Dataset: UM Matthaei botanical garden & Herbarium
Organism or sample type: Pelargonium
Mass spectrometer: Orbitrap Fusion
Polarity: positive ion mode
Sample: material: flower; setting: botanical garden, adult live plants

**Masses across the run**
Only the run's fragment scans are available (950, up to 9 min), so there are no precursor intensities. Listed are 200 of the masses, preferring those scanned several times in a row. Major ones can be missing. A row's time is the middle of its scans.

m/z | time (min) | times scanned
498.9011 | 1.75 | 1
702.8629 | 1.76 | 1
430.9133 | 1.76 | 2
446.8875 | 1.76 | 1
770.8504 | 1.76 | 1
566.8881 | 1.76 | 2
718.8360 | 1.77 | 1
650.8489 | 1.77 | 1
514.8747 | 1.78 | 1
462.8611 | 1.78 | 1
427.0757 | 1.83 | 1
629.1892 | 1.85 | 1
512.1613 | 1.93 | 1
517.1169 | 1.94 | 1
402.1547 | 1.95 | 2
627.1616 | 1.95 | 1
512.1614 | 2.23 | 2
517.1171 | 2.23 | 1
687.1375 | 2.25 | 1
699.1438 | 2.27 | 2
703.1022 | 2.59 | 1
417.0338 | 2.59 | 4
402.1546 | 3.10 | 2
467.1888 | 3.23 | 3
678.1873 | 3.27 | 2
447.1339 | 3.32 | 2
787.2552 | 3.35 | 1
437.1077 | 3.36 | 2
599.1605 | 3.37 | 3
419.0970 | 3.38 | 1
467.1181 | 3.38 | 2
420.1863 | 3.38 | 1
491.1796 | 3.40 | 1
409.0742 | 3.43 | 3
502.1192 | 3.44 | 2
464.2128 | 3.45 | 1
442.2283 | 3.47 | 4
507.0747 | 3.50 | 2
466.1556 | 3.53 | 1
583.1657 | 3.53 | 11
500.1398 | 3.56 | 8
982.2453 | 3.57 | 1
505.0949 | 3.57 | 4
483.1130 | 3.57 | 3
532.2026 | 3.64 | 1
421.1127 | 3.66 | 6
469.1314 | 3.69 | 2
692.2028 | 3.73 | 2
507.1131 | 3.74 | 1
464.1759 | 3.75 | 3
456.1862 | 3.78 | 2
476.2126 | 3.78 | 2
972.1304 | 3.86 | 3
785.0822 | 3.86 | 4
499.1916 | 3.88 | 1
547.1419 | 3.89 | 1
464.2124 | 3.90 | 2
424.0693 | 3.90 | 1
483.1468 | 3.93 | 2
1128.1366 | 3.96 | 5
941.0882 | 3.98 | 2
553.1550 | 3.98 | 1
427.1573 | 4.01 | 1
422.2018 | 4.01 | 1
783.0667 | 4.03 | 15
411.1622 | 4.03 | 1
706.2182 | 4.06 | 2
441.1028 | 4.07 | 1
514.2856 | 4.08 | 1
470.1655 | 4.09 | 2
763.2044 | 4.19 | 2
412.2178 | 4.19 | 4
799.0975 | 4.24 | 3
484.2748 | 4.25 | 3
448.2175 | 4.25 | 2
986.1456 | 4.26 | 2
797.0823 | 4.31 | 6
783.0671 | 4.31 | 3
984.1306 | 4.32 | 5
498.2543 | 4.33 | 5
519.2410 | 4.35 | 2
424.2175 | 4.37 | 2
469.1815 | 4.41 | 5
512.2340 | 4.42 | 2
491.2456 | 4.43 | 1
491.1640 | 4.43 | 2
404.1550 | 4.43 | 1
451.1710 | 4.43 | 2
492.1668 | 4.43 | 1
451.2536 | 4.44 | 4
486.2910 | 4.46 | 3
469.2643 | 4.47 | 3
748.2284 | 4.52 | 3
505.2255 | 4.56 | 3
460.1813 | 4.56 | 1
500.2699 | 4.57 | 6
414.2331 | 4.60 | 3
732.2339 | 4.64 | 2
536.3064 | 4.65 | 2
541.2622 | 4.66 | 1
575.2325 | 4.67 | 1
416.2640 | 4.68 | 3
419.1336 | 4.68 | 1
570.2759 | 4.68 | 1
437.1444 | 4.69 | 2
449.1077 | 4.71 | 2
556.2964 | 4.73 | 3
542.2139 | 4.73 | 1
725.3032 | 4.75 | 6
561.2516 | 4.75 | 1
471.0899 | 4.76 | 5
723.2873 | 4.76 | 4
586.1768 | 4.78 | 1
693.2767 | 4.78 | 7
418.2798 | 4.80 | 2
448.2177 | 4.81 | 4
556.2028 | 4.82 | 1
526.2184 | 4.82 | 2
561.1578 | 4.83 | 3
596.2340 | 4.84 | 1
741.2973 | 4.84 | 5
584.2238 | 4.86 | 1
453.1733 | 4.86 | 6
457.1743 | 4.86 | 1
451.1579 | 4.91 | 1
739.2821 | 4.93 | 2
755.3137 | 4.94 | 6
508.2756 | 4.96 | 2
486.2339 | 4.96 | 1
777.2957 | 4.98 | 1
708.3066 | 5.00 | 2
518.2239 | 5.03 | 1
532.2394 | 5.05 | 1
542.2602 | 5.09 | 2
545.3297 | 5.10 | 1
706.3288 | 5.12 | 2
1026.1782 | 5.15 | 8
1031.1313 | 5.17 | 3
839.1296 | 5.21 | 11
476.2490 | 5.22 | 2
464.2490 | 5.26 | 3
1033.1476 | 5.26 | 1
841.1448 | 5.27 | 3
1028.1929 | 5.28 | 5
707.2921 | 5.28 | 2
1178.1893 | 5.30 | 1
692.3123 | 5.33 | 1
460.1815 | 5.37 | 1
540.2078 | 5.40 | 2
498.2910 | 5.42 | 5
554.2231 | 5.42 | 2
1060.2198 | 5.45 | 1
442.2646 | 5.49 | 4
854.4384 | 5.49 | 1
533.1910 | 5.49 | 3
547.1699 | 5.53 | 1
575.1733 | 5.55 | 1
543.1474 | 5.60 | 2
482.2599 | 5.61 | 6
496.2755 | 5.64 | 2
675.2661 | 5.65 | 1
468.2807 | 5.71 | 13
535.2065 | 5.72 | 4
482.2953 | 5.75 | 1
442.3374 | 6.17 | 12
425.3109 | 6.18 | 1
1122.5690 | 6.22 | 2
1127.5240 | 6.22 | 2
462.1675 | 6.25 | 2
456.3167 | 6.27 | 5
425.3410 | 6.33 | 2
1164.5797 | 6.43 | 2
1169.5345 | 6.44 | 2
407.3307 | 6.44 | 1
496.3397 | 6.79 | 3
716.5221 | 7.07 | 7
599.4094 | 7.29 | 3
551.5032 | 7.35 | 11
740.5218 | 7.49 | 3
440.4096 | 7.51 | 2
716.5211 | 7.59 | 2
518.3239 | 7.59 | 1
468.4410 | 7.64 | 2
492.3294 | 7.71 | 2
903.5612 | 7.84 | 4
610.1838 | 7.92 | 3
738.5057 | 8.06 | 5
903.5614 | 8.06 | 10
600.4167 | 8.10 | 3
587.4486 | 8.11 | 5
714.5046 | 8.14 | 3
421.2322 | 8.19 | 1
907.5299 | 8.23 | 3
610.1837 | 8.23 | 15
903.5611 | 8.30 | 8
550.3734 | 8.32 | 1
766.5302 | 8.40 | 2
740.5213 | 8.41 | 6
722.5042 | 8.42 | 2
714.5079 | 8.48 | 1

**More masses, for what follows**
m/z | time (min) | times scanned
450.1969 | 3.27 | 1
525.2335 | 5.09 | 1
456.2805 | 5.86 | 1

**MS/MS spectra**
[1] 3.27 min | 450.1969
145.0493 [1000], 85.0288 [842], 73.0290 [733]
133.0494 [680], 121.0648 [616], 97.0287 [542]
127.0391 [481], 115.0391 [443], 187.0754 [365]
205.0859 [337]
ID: Fragment formulas: 145.0493 C6H9O4+, 85.0288 C4H5O2+, 73.0290 C3H5O2+. [M+NH4]+ of C19H28O11; a weak lead is OCC1OC(OCCc2ccc(O)cc2)C(OC2OCC(O)C(O)C2O)C(O)C1O or something close to it. (p = 0.52). Likely class: Organooxygen compounds.
Candidates for C19H28O11 [M+NH4]+, with the chance of each: 0.29 OCC1OC(OCCc2ccc(O)cc2)C(OC2OCC(O)C(O)C2O)C(O)C1O; 0.09 OCCc1ccc(OC2OC(COC3OCC(O)C(O)C3O)C(O)C(O)C2O)cc1; 0.08 Oc1ccc(CCOC2OC(COC3OCC(O)C(O)C3O)C(O)C(O)C2O)cc1; 0.03 Darendoside A, OCC1OC(OCCc2ccc(O)cc2)C(OC2OCC(O)(CO)C2O)C(O)C1O; 0.51 something else

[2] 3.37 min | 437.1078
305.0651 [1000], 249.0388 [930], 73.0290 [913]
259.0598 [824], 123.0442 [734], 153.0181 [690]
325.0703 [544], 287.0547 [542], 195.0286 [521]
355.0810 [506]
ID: [M+H]+ of C20H20O11; a weak lead is taxifolin 3-O-xylopyranoside, O=C1c2c(O)cc(O)cc2OC(c2ccc(O)c(O)c2)C1OC1OCC(O)C(O)C1O or something close to it. (p = 0.50). Likely class: Flavonoids.
Candidates for C20H20O11 [M+H]+, with the chance of each: 0.20 taxifolin 3-O-xylopyranoside, O=C1c2c(O)cc(O)cc2OC(c2ccc(O)c(O)c2)C1OC1OCC(O)C(O)C1O; 0.05 O=C1c2c(O)cc(O)cc2OC(c2ccc(O)c(O)c2)C1OC1COC(O)C(O)C1O; 0.75 something else

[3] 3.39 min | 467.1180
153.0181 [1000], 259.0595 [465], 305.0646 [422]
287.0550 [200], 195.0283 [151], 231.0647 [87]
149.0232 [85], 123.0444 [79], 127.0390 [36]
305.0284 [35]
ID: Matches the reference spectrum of Taxifolin 7-glucoside. Formula C21H22O12, ion [M+H]+, structure O=C1c2c(O)cc(OC3OC(CO)C(O)C(O)C3O)cc2OC(c2ccc(O)c(O)c2)C1O. Isomers are not excluded. Class: Phenylpropanoids and polyketides > Flavonoids.

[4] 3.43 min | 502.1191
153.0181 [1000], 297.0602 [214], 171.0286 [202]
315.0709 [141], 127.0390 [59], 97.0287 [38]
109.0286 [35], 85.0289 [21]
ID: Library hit: [3,4,5-trihydroxy-6-(3,4,5-trihydroxybenzoyl)oxyoxan-2-yl]methyl 3,4,5-trihydroxybenzoate; C20H20O14; [M+NH4]+; O=C(OCC1OC(OC(=O)c2cc(O)c(O)c(O)c2)C(O)C(O)C1O)c1cc(O)c(O)c(O)c1. A positional isomer or stereoisomer could give the same spectrum. Belongs to Tannins.

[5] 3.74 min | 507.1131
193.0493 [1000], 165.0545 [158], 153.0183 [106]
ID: [M+H]+ of C23H22O13; a weak lead is Cc1cc(=O)c2c(O)cc(OC3OC(COC(=O)c4cc(O)c(O)c(O)c4)C(O)C(O)C3O)cc2o1 or something close to it. (p = 0.52). Likely class: Organooxygen compounds.
Candidates for C23H22O13 [M+H]+, with the chance of each: 0.33 Cc1cc(=O)c2c(O)cc(OC3OC(COC(=O)c4cc(O)c(O)c(O)c4)C(O)C(O)C3O)cc2o1; 0.05 COc1cc2ccc(=O)oc2cc1OC1OC(COC(=O)c2cc(O)c(O)c(O)c2)C(O)C(O)C1O; 0.62 something else

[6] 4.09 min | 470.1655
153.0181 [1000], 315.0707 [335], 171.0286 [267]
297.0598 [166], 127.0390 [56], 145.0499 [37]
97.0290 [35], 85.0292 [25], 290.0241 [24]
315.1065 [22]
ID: [M+NH4]+ of C21H24O11; a weak lead is O=C(OCC1OC(Oc2ccc(CCO)cc2)C(O)C(O)C1O)c1cc(O)c(O)c(O)c1 or something close to it. (p = 0.52).
Candidates for C21H24O11 [M+NH4]+, with the chance of each: 0.10 6'-O-Galloylsalidroside, O=C(OCC1OC(OCCc2ccc(O)cc2)C(O)C(O)C1O)c1cc(O)c(O)c(O)c1; 0.10 O=C(OCC1OC(Oc2ccc(CCO)cc2)C(O)C(O)C1O)c1cc(O)c(O)c(O)c1; 0.80 something else

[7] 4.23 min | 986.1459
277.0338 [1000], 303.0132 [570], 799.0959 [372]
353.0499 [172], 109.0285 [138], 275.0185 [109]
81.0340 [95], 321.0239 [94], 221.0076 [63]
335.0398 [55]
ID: [M+NH4]+ of C42H32O27; a weak lead is COC(=O)CC1C(=O)OC2C3COC(=O)c4cc(O)c(O)c(O)c4-c4c(cc(O)c(O)c4O)C(=O)OC2C(OC(=O)c2cc(O)c(O)c4c2C1C(O)C(=O)O4)C(OC(=O)c1cc(O)c(O)c(O)c1)O3 or something close to it. (p = 0.53). Likely class: Tannins.
Candidates for C42H32O27 [M+NH4]+, with the chance of each: 0.32 COC(=O)CC1C(=O)OC2C3COC(=O)c4cc(O)c(O)c(O)c4-c4c(cc(O)c(O)c4O)C(=O)OC2C(OC(=O)c2cc(O)c(O)c4c2C1C(O)C(=O)O4)C(OC(=O)c1cc(O)c(O)c(O)c1)O3; 0.06 C=C1OC(C(=O)O)C(C(=CC(=O)O)C(=O)OC2C3COC(=O)c4cc(O)c(O)c(O)c4-c4c(cc(O)c(O)c4O)C(=O)OC2C(O)C(OC(=O)c2cc(O)c(O)c(O)c2)O3)c2c1cc(O)c(O)c2O; 0.04 O=COCC1C(=O)OC2C3COC(=O)c4cc(O)c(O)c(O)c4-c4c(cc(O)c(O)c4O)C(=O)COC2C(OC(=O)c2cc(O)c(O)c4c2C1C(O)C(=O)O4)C(OC(=O)c1cc(O)c(O)c(O)c1)O3; 0.58 something else

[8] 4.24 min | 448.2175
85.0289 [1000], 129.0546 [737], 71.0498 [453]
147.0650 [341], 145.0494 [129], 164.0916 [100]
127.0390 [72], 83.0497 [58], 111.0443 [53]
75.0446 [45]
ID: [M+NH4]+ of C20H30O10; a weak lead is CC1OC(OC2C(O)C(CO)OC(OCCc3ccccc3)C2O)C(O)C(O)C1O or something close to it. (p = 0.52) Likely class: Organooxygen compounds.

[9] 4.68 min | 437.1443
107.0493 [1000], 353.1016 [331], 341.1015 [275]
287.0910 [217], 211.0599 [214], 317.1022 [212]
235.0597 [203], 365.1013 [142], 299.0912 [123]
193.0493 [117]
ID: Assigned ions: 353.1016 C20H17O6+, 341.1015 C19H17O6+, 317.1022 C17H17O6+, 287.0910 C16H15O5+, 211.0599 C10H11O5+, 107.0493 C7H7O+. Likely Nothofagin, O=C(CCc1ccc(O)cc1)c1c(O)cc(O)c(C2OC(CO)C(O)C(O)C2O)c1O or a close isomer (C21H24O10, [M+H]+). (p = 0.74). Likely class: Linear 1,3-diarylpropanoids.
Candidates for C21H24O10 [M+H]+, with the chance of each: 0.47 Nothofagin, O=C(CCc1ccc(O)cc1)c1c(O)cc(O)c(C2OC(CO)C(O)C(O)C2O)c1O; 0.03 Phloridzin, O=C(CCc1ccc(O)cc1)c1c(O)cc(O)cc1OC1OC(CO)C(O)C(O)C1O; 0.50 something else

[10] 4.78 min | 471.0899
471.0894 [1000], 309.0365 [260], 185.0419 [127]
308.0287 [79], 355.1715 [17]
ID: Fragments: 309.0365 C15H10NaO6+, 185.0419 C6H10NaO5+. Likely Kaempferol-3-O-glucoside, O=c1c(OC2OC(CO)C(O)C(O)C2O)c(-c2ccc(O)cc2)oc2cc(O)cc(O)c12 or a close isomer (C21H20O11, [M+Na]+). (p = 0.82) Likely class: Flavonoids.

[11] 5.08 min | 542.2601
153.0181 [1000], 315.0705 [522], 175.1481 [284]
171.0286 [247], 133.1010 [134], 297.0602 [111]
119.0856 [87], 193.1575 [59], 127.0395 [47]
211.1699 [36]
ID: [M+NH4]+ of C26H36O11; a weak lead is CC1=CC(=O)CC(C)(C)C1CCC(C)OC1OC(COC(=O)c2cc(O)c(O)c(O)c2)C(O)C(O)C1O or something close to it. (p = 0.58).
Candidates for C26H36O11 [M+NH4]+, with the chance of each: 0.28 CC1=CC(=O)CC(C)(C)C1CCC(C)OC1OC(COC(=O)c2cc(O)c(O)c(O)c2)C(O)C(O)C1O; 0.72 something else

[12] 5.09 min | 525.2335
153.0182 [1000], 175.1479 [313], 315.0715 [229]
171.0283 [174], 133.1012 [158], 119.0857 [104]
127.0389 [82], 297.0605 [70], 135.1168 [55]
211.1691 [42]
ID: Comes out with scan 11, and the two masses fit one molecule, C26H36O11, as [M+NH4]+ there and [M+H]+ here. From this scan alone: Fragment formulas: 315.0715 C13H15O9+, 175.1479 C13H19+, 153.0182 C7H5O4+. [M+H]+ of C26H36O11; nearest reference C(=O)(OCC1OC(OC(C)CCC2=C(C)CC(=O)CC2(C)C)C(O)C(O)C1O)c1cc(O)c(O)c(O)c1, or a close isomer.

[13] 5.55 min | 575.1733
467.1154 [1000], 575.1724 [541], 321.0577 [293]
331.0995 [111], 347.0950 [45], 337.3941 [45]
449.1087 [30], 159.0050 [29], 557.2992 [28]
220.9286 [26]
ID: Likely benzyl 2-neohesperidosyloxy-6-hydroxybenzoate, CC1OC(OC2C(Oc3cccc(O)c3C(=O)OCc3ccccc3)OC(CO)C(O)C2O)C(O)C(O)C1O or a close isomer (C26H32O13, [M+Na]+). (p = 0.79). Likely class: Organooxygen compounds.
Candidates for C26H32O13 [M+Na]+, with the chance of each: 0.11 benzyl 2-neohesperidosyloxy-6-hydroxybenzoate, CC1OC(OC2C(Oc3cccc(O)c3C(=O)OCc3ccccc3)OC(CO)C(O)C2O)C(O)C(O)C1O; 0.89 something else

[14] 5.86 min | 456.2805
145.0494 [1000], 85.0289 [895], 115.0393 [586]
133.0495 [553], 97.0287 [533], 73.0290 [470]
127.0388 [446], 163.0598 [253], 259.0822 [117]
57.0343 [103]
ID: [M+NH4]+ of C20H38O10; a weak lead is CCCCCCCCOC1OC(COC2OC(C)C(O)C(O)C2O)C(O)C(O)C1O or something close to it. (p = 0.52) Likely class: Fatty Acyls.

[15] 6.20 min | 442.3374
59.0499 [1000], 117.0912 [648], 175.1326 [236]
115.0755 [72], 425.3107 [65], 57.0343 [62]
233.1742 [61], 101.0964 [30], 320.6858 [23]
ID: Likely PPG (7), CC(O)COC(C)COC(C)COC(C)COC(C)COC(C)COC(C)CO (C21H44O8, [M+NH4]+). (p = 0.86). Likely class: Organooxygen compounds.
Candidates for C21H44O8 [M+NH4]+, with the chance of each: 0.86 PPG (7), CC(O)COC(C)COC(C)COC(C)COC(C)COC(C)COC(C)CO; 0.03 CC(O)COCC(C)OCC(C)OCC(C)OCC(C)OCC(C)OCC(C)O; 0.11 something else

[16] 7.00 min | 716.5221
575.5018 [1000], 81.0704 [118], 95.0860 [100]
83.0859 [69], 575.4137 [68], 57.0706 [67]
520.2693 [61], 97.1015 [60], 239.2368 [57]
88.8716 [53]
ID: Assigned product ions: 575.5018 C37H67O4+, 81.0704 C6H9+. Level 3: PE 34:2 | C39H74NO8P | [M+H]+. Sum composition; the individual chains are not resolved.

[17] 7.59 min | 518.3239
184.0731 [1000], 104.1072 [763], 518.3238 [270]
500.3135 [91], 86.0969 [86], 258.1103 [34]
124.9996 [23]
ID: Lipid: LPC 18:3 (C26H48NO7P, [M+H]+).

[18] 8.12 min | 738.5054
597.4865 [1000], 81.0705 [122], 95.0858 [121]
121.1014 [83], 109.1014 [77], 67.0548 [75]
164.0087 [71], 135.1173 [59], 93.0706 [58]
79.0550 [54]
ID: [M+H]+ of PE 36:5, C41H72NO8P (rule-based lipid annotation).

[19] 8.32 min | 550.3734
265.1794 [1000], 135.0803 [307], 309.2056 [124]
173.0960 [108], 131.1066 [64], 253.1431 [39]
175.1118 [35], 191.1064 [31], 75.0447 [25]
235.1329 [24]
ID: Tentatively CCCCOCCOCC(O)COc1ccc(C(C)(C)c2ccc(OCC(O)COCCCC)cc2)cc1 (C31H48O7, [M+NH4]+). (p = 0.65). Likely class: Benzene and substituted derivatives.
Candidates for C31H48O7 [M+NH4]+, with the chance of each: 0.65 CCCCOCCOCC(O)COc1ccc(C(C)(C)c2ccc(OCC(O)COCCCC)cc2)cc1; 0.03 CC(C)COCCOCC(O)COc1ccc(C(C)(C)c2ccc(OCC(O)COCC(C)C)cc2)cc1 (in silico); 0.32 something else

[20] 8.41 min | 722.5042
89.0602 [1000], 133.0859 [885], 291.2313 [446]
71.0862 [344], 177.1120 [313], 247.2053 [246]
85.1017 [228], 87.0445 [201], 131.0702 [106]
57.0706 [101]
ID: Fragment formulas: 291.2313 C19H31O2+, 247.2053 C17H27O+, 177.1120 C8H17O4+, 133.0859 C6H13O3+, 89.0602 C4H9O2+, 71.0862 C5H11+. [M+NH4]+ of C37H68O12; a weak lead is CCCCCCCCCc1ccc(OCCOCCOCCOCCOCCOCCOCCOCCOCCOCCOCCO)cc1 or something close to it. (p = 0.52). Likely class: Phenol ethers.
Candidates for C37H68O12 [M+NH4]+, with the chance of each: 0.37 CCCCCCCCCc1ccc(OCCOCCOCCOCCOCCOCCOCCOCCOCCOCCOCCO)cc1; 0.11 CCCCCCC(C)(C)c1ccc(OCCOCCOCCOCCOCCOCCOCCOCCOCCOCCOCCO)cc1; 0.06 CCC(C)CCC(CC)c1ccc(OCCOCCOCCOCCOCCOCCOCCOCCOCCOCCOCCO)cc1; 0.46 something else

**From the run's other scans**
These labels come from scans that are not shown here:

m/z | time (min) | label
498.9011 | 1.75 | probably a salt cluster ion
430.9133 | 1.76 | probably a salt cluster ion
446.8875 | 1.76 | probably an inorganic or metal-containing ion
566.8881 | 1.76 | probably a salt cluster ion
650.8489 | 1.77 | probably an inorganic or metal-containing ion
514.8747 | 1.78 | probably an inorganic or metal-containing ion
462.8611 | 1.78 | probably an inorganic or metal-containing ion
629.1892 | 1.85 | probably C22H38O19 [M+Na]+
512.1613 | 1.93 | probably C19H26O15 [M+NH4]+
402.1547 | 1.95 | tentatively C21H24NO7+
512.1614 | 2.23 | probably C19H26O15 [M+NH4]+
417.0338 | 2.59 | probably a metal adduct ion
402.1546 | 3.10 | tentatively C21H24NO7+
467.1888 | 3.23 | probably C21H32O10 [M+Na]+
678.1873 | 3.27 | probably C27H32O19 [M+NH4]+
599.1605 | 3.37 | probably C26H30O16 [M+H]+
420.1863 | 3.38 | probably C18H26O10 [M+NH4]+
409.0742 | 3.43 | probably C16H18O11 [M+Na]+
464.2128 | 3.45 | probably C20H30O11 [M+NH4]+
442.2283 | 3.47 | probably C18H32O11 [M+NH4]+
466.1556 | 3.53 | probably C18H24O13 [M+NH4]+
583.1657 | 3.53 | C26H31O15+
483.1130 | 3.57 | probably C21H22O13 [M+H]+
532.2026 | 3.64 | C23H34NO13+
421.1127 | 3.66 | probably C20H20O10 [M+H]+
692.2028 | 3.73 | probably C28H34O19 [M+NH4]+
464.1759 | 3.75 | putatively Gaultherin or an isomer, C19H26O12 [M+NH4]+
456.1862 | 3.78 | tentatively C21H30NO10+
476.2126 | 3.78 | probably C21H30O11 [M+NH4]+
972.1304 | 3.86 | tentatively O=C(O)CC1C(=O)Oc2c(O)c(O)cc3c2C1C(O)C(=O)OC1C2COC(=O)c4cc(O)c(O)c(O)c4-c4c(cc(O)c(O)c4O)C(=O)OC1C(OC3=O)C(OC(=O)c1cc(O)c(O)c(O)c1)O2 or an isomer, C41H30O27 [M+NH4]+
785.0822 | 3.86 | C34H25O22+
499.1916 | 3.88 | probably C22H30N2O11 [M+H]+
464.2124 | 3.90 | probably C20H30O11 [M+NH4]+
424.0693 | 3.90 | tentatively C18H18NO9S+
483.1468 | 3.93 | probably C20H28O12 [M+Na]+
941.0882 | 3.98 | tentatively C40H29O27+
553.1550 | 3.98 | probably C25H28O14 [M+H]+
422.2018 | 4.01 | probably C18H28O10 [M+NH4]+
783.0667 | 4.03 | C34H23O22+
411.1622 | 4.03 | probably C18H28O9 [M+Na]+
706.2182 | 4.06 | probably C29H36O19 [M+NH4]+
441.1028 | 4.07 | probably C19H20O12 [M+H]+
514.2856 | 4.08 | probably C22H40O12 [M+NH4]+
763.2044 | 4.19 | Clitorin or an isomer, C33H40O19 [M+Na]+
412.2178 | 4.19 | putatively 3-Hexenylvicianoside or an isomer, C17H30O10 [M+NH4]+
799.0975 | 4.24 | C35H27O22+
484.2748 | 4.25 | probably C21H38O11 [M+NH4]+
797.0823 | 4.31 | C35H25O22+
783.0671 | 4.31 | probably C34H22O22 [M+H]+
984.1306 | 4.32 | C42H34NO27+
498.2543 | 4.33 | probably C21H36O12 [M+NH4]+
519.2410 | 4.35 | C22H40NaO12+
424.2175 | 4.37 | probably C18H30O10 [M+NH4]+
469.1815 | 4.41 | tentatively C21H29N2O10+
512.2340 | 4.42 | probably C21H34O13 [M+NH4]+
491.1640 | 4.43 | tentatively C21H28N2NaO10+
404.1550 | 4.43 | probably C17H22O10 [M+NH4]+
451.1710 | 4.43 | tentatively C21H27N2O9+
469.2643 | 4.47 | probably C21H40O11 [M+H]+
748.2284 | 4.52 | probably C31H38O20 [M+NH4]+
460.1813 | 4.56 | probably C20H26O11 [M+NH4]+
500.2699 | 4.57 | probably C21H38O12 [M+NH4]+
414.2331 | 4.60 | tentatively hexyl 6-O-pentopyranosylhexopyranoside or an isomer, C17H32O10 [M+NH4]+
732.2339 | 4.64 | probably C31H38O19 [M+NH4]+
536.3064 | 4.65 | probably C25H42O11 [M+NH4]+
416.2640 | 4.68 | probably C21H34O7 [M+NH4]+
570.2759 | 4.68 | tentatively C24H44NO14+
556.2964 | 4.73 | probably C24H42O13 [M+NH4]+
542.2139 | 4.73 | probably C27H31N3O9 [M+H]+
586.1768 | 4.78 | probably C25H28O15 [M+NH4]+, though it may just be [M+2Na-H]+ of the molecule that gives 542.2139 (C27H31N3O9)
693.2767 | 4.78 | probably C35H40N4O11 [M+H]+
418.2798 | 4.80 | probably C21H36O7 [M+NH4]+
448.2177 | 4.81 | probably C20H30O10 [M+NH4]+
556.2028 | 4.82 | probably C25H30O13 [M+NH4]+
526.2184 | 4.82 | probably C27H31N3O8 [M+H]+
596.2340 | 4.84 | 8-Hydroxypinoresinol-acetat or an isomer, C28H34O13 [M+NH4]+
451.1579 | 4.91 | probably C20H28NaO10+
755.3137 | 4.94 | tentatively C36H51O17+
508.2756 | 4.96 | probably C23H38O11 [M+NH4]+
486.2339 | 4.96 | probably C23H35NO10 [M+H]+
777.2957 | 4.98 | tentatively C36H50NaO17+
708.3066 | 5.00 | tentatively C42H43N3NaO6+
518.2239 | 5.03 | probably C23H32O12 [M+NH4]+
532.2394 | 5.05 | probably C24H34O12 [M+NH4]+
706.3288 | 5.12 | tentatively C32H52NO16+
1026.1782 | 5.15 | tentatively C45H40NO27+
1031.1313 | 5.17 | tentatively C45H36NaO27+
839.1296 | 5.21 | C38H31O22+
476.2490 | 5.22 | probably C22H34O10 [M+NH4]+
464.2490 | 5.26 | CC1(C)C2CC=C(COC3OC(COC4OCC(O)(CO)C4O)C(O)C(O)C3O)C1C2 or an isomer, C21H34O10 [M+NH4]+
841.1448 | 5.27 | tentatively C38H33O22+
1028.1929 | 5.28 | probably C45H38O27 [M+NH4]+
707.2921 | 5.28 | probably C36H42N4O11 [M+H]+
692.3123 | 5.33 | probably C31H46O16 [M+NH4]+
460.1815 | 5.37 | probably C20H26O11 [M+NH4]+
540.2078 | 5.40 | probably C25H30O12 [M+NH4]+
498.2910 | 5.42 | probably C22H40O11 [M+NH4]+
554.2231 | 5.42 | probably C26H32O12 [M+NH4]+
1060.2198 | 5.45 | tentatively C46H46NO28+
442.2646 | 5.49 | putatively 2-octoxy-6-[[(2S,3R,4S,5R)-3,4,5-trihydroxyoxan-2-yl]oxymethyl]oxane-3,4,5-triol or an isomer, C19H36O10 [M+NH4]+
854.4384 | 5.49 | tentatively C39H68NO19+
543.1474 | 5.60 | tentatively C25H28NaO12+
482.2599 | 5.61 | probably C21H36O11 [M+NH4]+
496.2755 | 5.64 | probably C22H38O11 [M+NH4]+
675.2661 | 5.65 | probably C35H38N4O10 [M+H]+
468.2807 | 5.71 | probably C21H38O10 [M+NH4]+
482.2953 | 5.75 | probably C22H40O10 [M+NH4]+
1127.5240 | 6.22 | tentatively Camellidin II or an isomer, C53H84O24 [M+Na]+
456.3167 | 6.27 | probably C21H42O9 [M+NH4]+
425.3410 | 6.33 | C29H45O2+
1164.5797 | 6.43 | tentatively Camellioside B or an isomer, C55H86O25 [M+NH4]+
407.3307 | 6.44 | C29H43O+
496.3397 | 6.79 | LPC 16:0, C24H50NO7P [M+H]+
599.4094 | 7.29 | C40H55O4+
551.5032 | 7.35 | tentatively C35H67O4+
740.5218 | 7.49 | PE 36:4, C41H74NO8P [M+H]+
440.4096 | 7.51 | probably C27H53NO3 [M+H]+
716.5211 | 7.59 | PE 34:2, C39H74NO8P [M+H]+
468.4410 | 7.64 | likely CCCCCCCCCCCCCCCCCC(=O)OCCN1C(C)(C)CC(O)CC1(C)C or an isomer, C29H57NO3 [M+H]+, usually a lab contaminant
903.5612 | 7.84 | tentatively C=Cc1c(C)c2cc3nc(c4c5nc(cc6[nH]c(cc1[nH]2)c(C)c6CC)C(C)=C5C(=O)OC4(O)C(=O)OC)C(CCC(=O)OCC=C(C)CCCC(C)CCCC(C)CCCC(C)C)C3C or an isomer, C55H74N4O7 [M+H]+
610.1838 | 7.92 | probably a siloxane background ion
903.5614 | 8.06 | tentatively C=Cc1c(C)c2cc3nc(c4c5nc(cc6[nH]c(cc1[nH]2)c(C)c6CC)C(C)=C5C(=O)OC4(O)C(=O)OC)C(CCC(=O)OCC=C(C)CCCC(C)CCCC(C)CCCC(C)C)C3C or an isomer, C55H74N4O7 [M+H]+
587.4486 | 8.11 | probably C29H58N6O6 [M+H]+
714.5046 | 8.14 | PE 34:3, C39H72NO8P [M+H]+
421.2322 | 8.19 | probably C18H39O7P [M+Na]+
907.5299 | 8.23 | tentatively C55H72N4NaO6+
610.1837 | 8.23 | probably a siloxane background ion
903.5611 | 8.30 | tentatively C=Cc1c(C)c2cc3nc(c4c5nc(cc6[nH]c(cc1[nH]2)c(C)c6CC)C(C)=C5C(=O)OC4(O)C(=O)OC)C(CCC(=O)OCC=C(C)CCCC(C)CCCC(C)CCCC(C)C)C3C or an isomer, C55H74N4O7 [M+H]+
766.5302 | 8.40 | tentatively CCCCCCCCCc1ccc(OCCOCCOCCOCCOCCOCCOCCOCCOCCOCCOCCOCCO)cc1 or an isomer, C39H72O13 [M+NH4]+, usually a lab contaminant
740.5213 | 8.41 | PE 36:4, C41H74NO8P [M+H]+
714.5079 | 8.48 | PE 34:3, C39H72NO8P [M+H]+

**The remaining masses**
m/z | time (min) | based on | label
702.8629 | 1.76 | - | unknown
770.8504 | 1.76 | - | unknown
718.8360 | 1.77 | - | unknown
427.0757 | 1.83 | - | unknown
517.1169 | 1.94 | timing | probably [M+Na]+ of the molecule that gives 512.1613 (C19H26O15)
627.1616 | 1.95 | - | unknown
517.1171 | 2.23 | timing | probably [M+Na]+ of the molecule that gives 512.1614 (C19H26O15)
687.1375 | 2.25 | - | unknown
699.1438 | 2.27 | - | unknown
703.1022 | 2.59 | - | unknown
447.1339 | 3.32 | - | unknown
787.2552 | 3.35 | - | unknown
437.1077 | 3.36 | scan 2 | tentatively taxifolin 3-O-xylopyranoside or an isomer, C20H20O11 [M+H]+
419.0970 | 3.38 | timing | probably [M+H-H2O]+ of the molecule that gives 437.1077 (tentatively taxifolin 3-O-xylopyranoside or an isomer)
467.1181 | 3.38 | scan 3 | putatively Taxifolin 7-glucoside or an isomer, C21H22O12 [M+H]+
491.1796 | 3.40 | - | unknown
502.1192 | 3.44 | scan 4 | putatively [3,4,5-trihydroxy-6-(3,4,5-trihydroxybenzoyl)oxyoxan-2-yl]methyl 3,4,5-trihydroxybenzoate or an isomer, C20H20O14 [M+NH4]+
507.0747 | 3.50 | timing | probably [M+Na]+ of the molecule that gives 502.1192 (C20H20O14)
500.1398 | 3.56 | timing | probably [M+NH4]+ of the molecule that gives 483.1130 (C21H22O13)
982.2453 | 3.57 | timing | probably [2M+NH4]+ of the molecule that gives 483.1130 (C21H22O13)
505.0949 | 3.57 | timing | probably [M+Na]+ of the molecule that gives 483.1130 (C21H22O13)
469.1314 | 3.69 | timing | probably [M+Na]+ of the molecule that gives 464.1759 (putatively Gaultherin or an isomer)
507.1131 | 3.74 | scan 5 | tentatively Cc1cc(=O)c2c(O)cc(OC3OC(COC(=O)c4cc(O)c(O)c(O)c4)C(O)C(O)C3O)cc2o1 or an isomer, C23H22O13 [M+H]+
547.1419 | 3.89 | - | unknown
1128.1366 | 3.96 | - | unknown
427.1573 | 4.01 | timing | probably [M+Na]+ of the molecule that gives 422.2018 (C18H28O10)
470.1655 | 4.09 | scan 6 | tentatively O=C(OCC1OC(Oc2ccc(CCO)cc2)C(O)C(O)C1O)c1cc(O)c(O)c(O)c1 or an isomer, C21H24O11 [M+NH4]+
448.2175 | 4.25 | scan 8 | tentatively CC1OC(OC2C(O)C(CO)OC(OCCc3ccccc3)C2O)C(O)C(O)C1O or an isomer, C20H30O10 [M+NH4]+
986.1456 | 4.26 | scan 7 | tentatively COC(=O)CC1C(=O)OC2C3COC(=O)c4cc(O)c(O)c(O)c4-c4c(cc(O)c(O)c4O)C(=O)OC2C(OC(=O)c2cc(O)c(O)c4c2C1C(O)C(=O)O4)C(OC(=O)c1cc(O)c(O)c(O)c1)O3 or an isomer, C42H32O27 [M+NH4]+
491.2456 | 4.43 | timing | probably [M+Na]+ of the molecule that gives 469.2643 (C21H40O11)
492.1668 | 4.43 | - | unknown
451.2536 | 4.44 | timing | probably [M+H-H2O]+ of the molecule that gives 469.2643 (C21H40O11)
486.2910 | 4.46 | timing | probably [M+NH4]+ of the molecule that gives 469.2643 (C21H40O11)
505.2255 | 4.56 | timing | probably [M+Na]+ of the molecule that gives 500.2699 (C21H38O12)
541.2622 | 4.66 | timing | probably [M+Na]+ of the molecule that gives 536.3064 (C25H42O11)
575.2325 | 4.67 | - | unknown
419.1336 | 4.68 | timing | probably [M+H-H2O]+ of the molecule that gives 437.1444 (likely Nothofagin or an isomer)
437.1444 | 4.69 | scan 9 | likely Nothofagin or an isomer, C21H24O10 [M+H]+
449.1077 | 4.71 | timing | probably [M+H]+ of the molecule that gives 471.0899 (likely Kaempferol-3-O-glucoside or an isomer)
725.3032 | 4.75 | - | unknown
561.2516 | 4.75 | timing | probably [M+Na]+ of the molecule that gives 556.2964 (C24H42O13)
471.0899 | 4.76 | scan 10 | likely Kaempferol-3-O-glucoside or an isomer, C21H20O11 [M+Na]+
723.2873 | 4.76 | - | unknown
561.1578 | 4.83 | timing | probably [M+Na]+ of the molecule that gives 556.2028 (C25H30O13)
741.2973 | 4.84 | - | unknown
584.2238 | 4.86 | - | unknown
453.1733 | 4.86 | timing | probably [M+Na]+ of the molecule that gives 448.2177 (C20H30O10)
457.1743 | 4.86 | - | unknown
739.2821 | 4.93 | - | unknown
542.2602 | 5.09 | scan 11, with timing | tentatively CC1=CC(=O)CC(C)(C)C1CCC(C)OC1OC(COC(=O)c2cc(O)c(O)c(O)c2)C(O)C(O)C1O or an isomer, C26H36O11 [M+NH4]+, though it may just be [M+NH4]+ of the molecule that gives 525.2335 (C26H36O11)
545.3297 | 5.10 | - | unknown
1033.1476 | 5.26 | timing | probably [M+Na]+ of the molecule that gives 1028.1929 (C45H38O27)
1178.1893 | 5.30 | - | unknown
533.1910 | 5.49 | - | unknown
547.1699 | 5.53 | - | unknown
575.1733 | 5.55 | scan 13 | likely benzyl 2-neohesperidosyloxy-6-hydroxybenzoate or an isomer, C26H32O13 [M+Na]+
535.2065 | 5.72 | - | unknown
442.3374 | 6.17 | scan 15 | likely PPG (7), C21H44O8 [M+NH4]+, usually a lab contaminant
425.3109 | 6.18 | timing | probably [M+H]+ of the molecule that gives 442.3374 (likely PPG (7)), usually a lab contaminant
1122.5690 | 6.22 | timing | probably [M+NH4]+ of the molecule that gives 1127.5240 (tentatively Camellidin II or an isomer)
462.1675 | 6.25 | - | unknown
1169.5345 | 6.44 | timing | probably [M+Na]+ of the molecule that gives 1164.5797 (tentatively Camellioside B or an isomer)
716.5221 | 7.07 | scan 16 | PE 34:2, C39H74NO8P [M+H]+
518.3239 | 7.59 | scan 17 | LPC 18:3, C26H48NO7P [M+H]+
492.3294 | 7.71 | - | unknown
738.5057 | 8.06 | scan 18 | PE 36:5, C41H72NO8P [M+H]+
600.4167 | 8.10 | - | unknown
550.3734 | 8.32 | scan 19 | tentatively CCCCOCCOCC(O)COc1ccc(C(C)(C)c2ccc(OCC(O)COCCCC)cc2)cc1, C31H48O7 [M+NH4]+, usually a lab contaminant
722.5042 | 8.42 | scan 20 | tentatively CCCCCCCCCc1ccc(OCCOCCOCCOCCOCCOCCOCCOCCOCCOCCOCCO)cc1 or an isomer, C37H68O12 [M+NH4]+, usually a lab contaminant
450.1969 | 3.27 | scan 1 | tentatively OCC1OC(OCCc2ccc(O)cc2)C(OC2OCC(O)C(O)C2O)C(O)C1O or an isomer, C19H28O11 [M+NH4]+
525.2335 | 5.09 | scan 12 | tentatively CC1=C(CCC(C)OC2OC(COC(=O)c3cc(O)c(O)c(O)c3)C(O)C(O)C2O)C(C)(C)CC(=O)C1 or an isomer, C26H36O11 [M+H]+
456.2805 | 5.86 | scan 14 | tentatively CCCCCCCCOC1OC(COC2OC(C)C(O)C(O)C2O)C(O)C(O)C1O or an isomer, C20H38O10 [M+NH4]+

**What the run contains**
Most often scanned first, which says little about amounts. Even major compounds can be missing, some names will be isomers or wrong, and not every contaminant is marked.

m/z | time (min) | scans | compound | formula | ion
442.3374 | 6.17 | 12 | likely PPG (7), usually a lab contaminant | C21H44O8 | [M+NH4]+
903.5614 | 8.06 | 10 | tentatively C=Cc1c(C)c2cc3nc(c4c5nc(cc6[nH]c(cc1[nH]2)c(C)c6CC)C(C)=C5C(=O)OC4(O)C(=O)OC)C(CCC(=O)OCC=C(C)CCCC(C)CCCC(C)CCCC(C)C)C3C or an isomer | C55H74N4O7 | [M+H]+
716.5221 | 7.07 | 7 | PE 34:2 | C39H74NO8P | [M+H]+
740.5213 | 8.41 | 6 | PE 36:4 | C41H74NO8P | [M+H]+
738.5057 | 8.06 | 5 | PE 36:5 | C41H72NO8P | [M+H]+
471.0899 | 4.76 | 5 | likely Kaempferol-3-O-glucoside or an isomer | C21H20O11 | [M+Na]+
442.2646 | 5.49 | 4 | putatively 2-octoxy-6-[[(2S,3R,4S,5R)-3,4,5-trihydroxyoxan-2-yl]oxymethyl]oxane-3,4,5-triol or an isomer | C19H36O10 | [M+NH4]+
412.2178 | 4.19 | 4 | putatively 3-Hexenylvicianoside or an isomer | C17H30O10 | [M+NH4]+
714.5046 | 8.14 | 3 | PE 34:3 | C39H72NO8P | [M+H]+
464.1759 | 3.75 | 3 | putatively Gaultherin or an isomer | C19H26O12 | [M+NH4]+
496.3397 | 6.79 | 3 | LPC 16:0 | C24H50NO7P | [M+H]+
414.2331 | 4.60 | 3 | tentatively hexyl 6-O-pentopyranosylhexopyranoside or an isomer | C17H32O10 | [M+NH4]+
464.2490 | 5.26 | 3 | CC1(C)C2CC=C(COC3OC(COC4OCC(O)(CO)C4O)C(O)C(O)C3O)C1C2 or an isomer | C21H34O10 | [M+NH4]+
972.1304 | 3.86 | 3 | tentatively O=C(O)CC1C(=O)Oc2c(O)c(O)cc3c2C1C(O)C(=O)OC1C2COC(=O)c4cc(O)c(O)c(O)c4-c4c(cc(O)c(O)c4O)C(=O)OC1C(OC3=O)C(OC(=O)c1cc(O)c(O)c(O)c1)O2 or an isomer | C41H30O27 | [M+NH4]+
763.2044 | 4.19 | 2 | Clitorin or an isomer | C33H40O19 | [M+Na]+
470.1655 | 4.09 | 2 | tentatively O=C(OCC1OC(Oc2ccc(CCO)cc2)C(O)C(O)C1O)c1cc(O)c(O)c(O)c1 or an isomer | C21H24O11 | [M+NH4]+
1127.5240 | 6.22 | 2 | tentatively Camellidin II or an isomer | C53H84O24 | [M+Na]+
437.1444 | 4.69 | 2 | likely Nothofagin or an isomer | C21H24O10 | [M+H]+
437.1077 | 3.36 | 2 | tentatively taxifolin 3-O-xylopyranoside or an isomer | C20H20O11 | [M+H]+
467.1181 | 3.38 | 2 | putatively Taxifolin 7-glucoside or an isomer | C21H22O12 | [M+H]+
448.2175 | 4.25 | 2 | tentatively CC1OC(OC2C(O)C(CO)OC(OCCc3ccccc3)C2O)C(O)C(O)C1O or an isomer | C20H30O10 | [M+NH4]+
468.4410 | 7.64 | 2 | likely CCCCCCCCCCCCCCCCCC(=O)OCCN1C(C)(C)CC(O)CC1(C)C or an isomer, usually a lab contaminant | C29H57NO3 | [M+H]+
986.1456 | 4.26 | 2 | tentatively COC(=O)CC1C(=O)OC2C3COC(=O)c4cc(O)c(O)c(O)c4-c4c(cc(O)c(O)c4O)C(=O)OC2C(OC(=O)c2cc(O)c(O)c4c2C1C(O)C(=O)O4)C(OC(=O)c1cc(O)c(O)c(O)c1)O3 or an isomer | C42H32O27 | [M+NH4]+
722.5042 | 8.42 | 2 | tentatively CCCCCCCCCc1ccc(OCCOCCOCCOCCOCCOCCOCCOCCOCCOCCOCCO)cc1 or an isomer, usually a lab contaminant | C37H68O12 | [M+NH4]+
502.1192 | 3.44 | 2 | putatively [3,4,5-trihydroxy-6-(3,4,5-trihydroxybenzoyl)oxyoxan-2-yl]methyl 3,4,5-trihydroxybenzoate or an isomer | C20H20O14 | [M+NH4]+
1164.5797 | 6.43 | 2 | tentatively Camellioside B or an isomer | C55H86O25 | [M+NH4]+
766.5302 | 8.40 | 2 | tentatively CCCCCCCCCc1ccc(OCCOCCOCCOCCOCCOCCOCCOCCOCCOCCOCCOCCO)cc1 or an isomer, usually a lab contaminant | C39H72O13 | [M+NH4]+
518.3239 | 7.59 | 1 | LPC 18:3 | C26H48NO7P | [M+H]+
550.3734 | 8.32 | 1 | tentatively CCCCOCCOCC(O)COc1ccc(C(C)(C)c2ccc(OCC(O)COCCCC)cc2)cc1, usually a lab contaminant | C31H48O7 | [M+NH4]+
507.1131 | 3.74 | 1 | tentatively Cc1cc(=O)c2c(O)cc(OC3OC(COC(=O)c4cc(O)c(O)c(O)c4)C(O)C(O)C3O)cc2o1 or an isomer | C23H22O13 | [M+H]+
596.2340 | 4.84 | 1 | 8-Hydroxypinoresinol-acetat or an isomer | C28H34O13 | [M+NH4]+
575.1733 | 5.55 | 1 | likely benzyl 2-neohesperidosyloxy-6-hydroxybenzoate or an isomer | C26H32O13 | [M+Na]+
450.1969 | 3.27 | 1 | tentatively OCC1OC(OCCc2ccc(O)cc2)C(OC2OCC(O)C(O)C2O)C(O)C1O or an isomer | C19H28O11 | [M+NH4]+
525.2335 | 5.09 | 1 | tentatively CC1=C(CCC(C)OC2OC(COC(=O)c3cc(O)c(O)c(O)c3)C(O)C(O)C2O)C(C)(C)CC(=O)C1 or an isomer | C26H36O11 | [M+H]+
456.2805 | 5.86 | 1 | tentatively CCCCCCCCOC1OC(COC2OC(C)C(O)C(O)C2O)C(O)C(O)C1O or an isomer | C20H38O10 | [M+NH4]+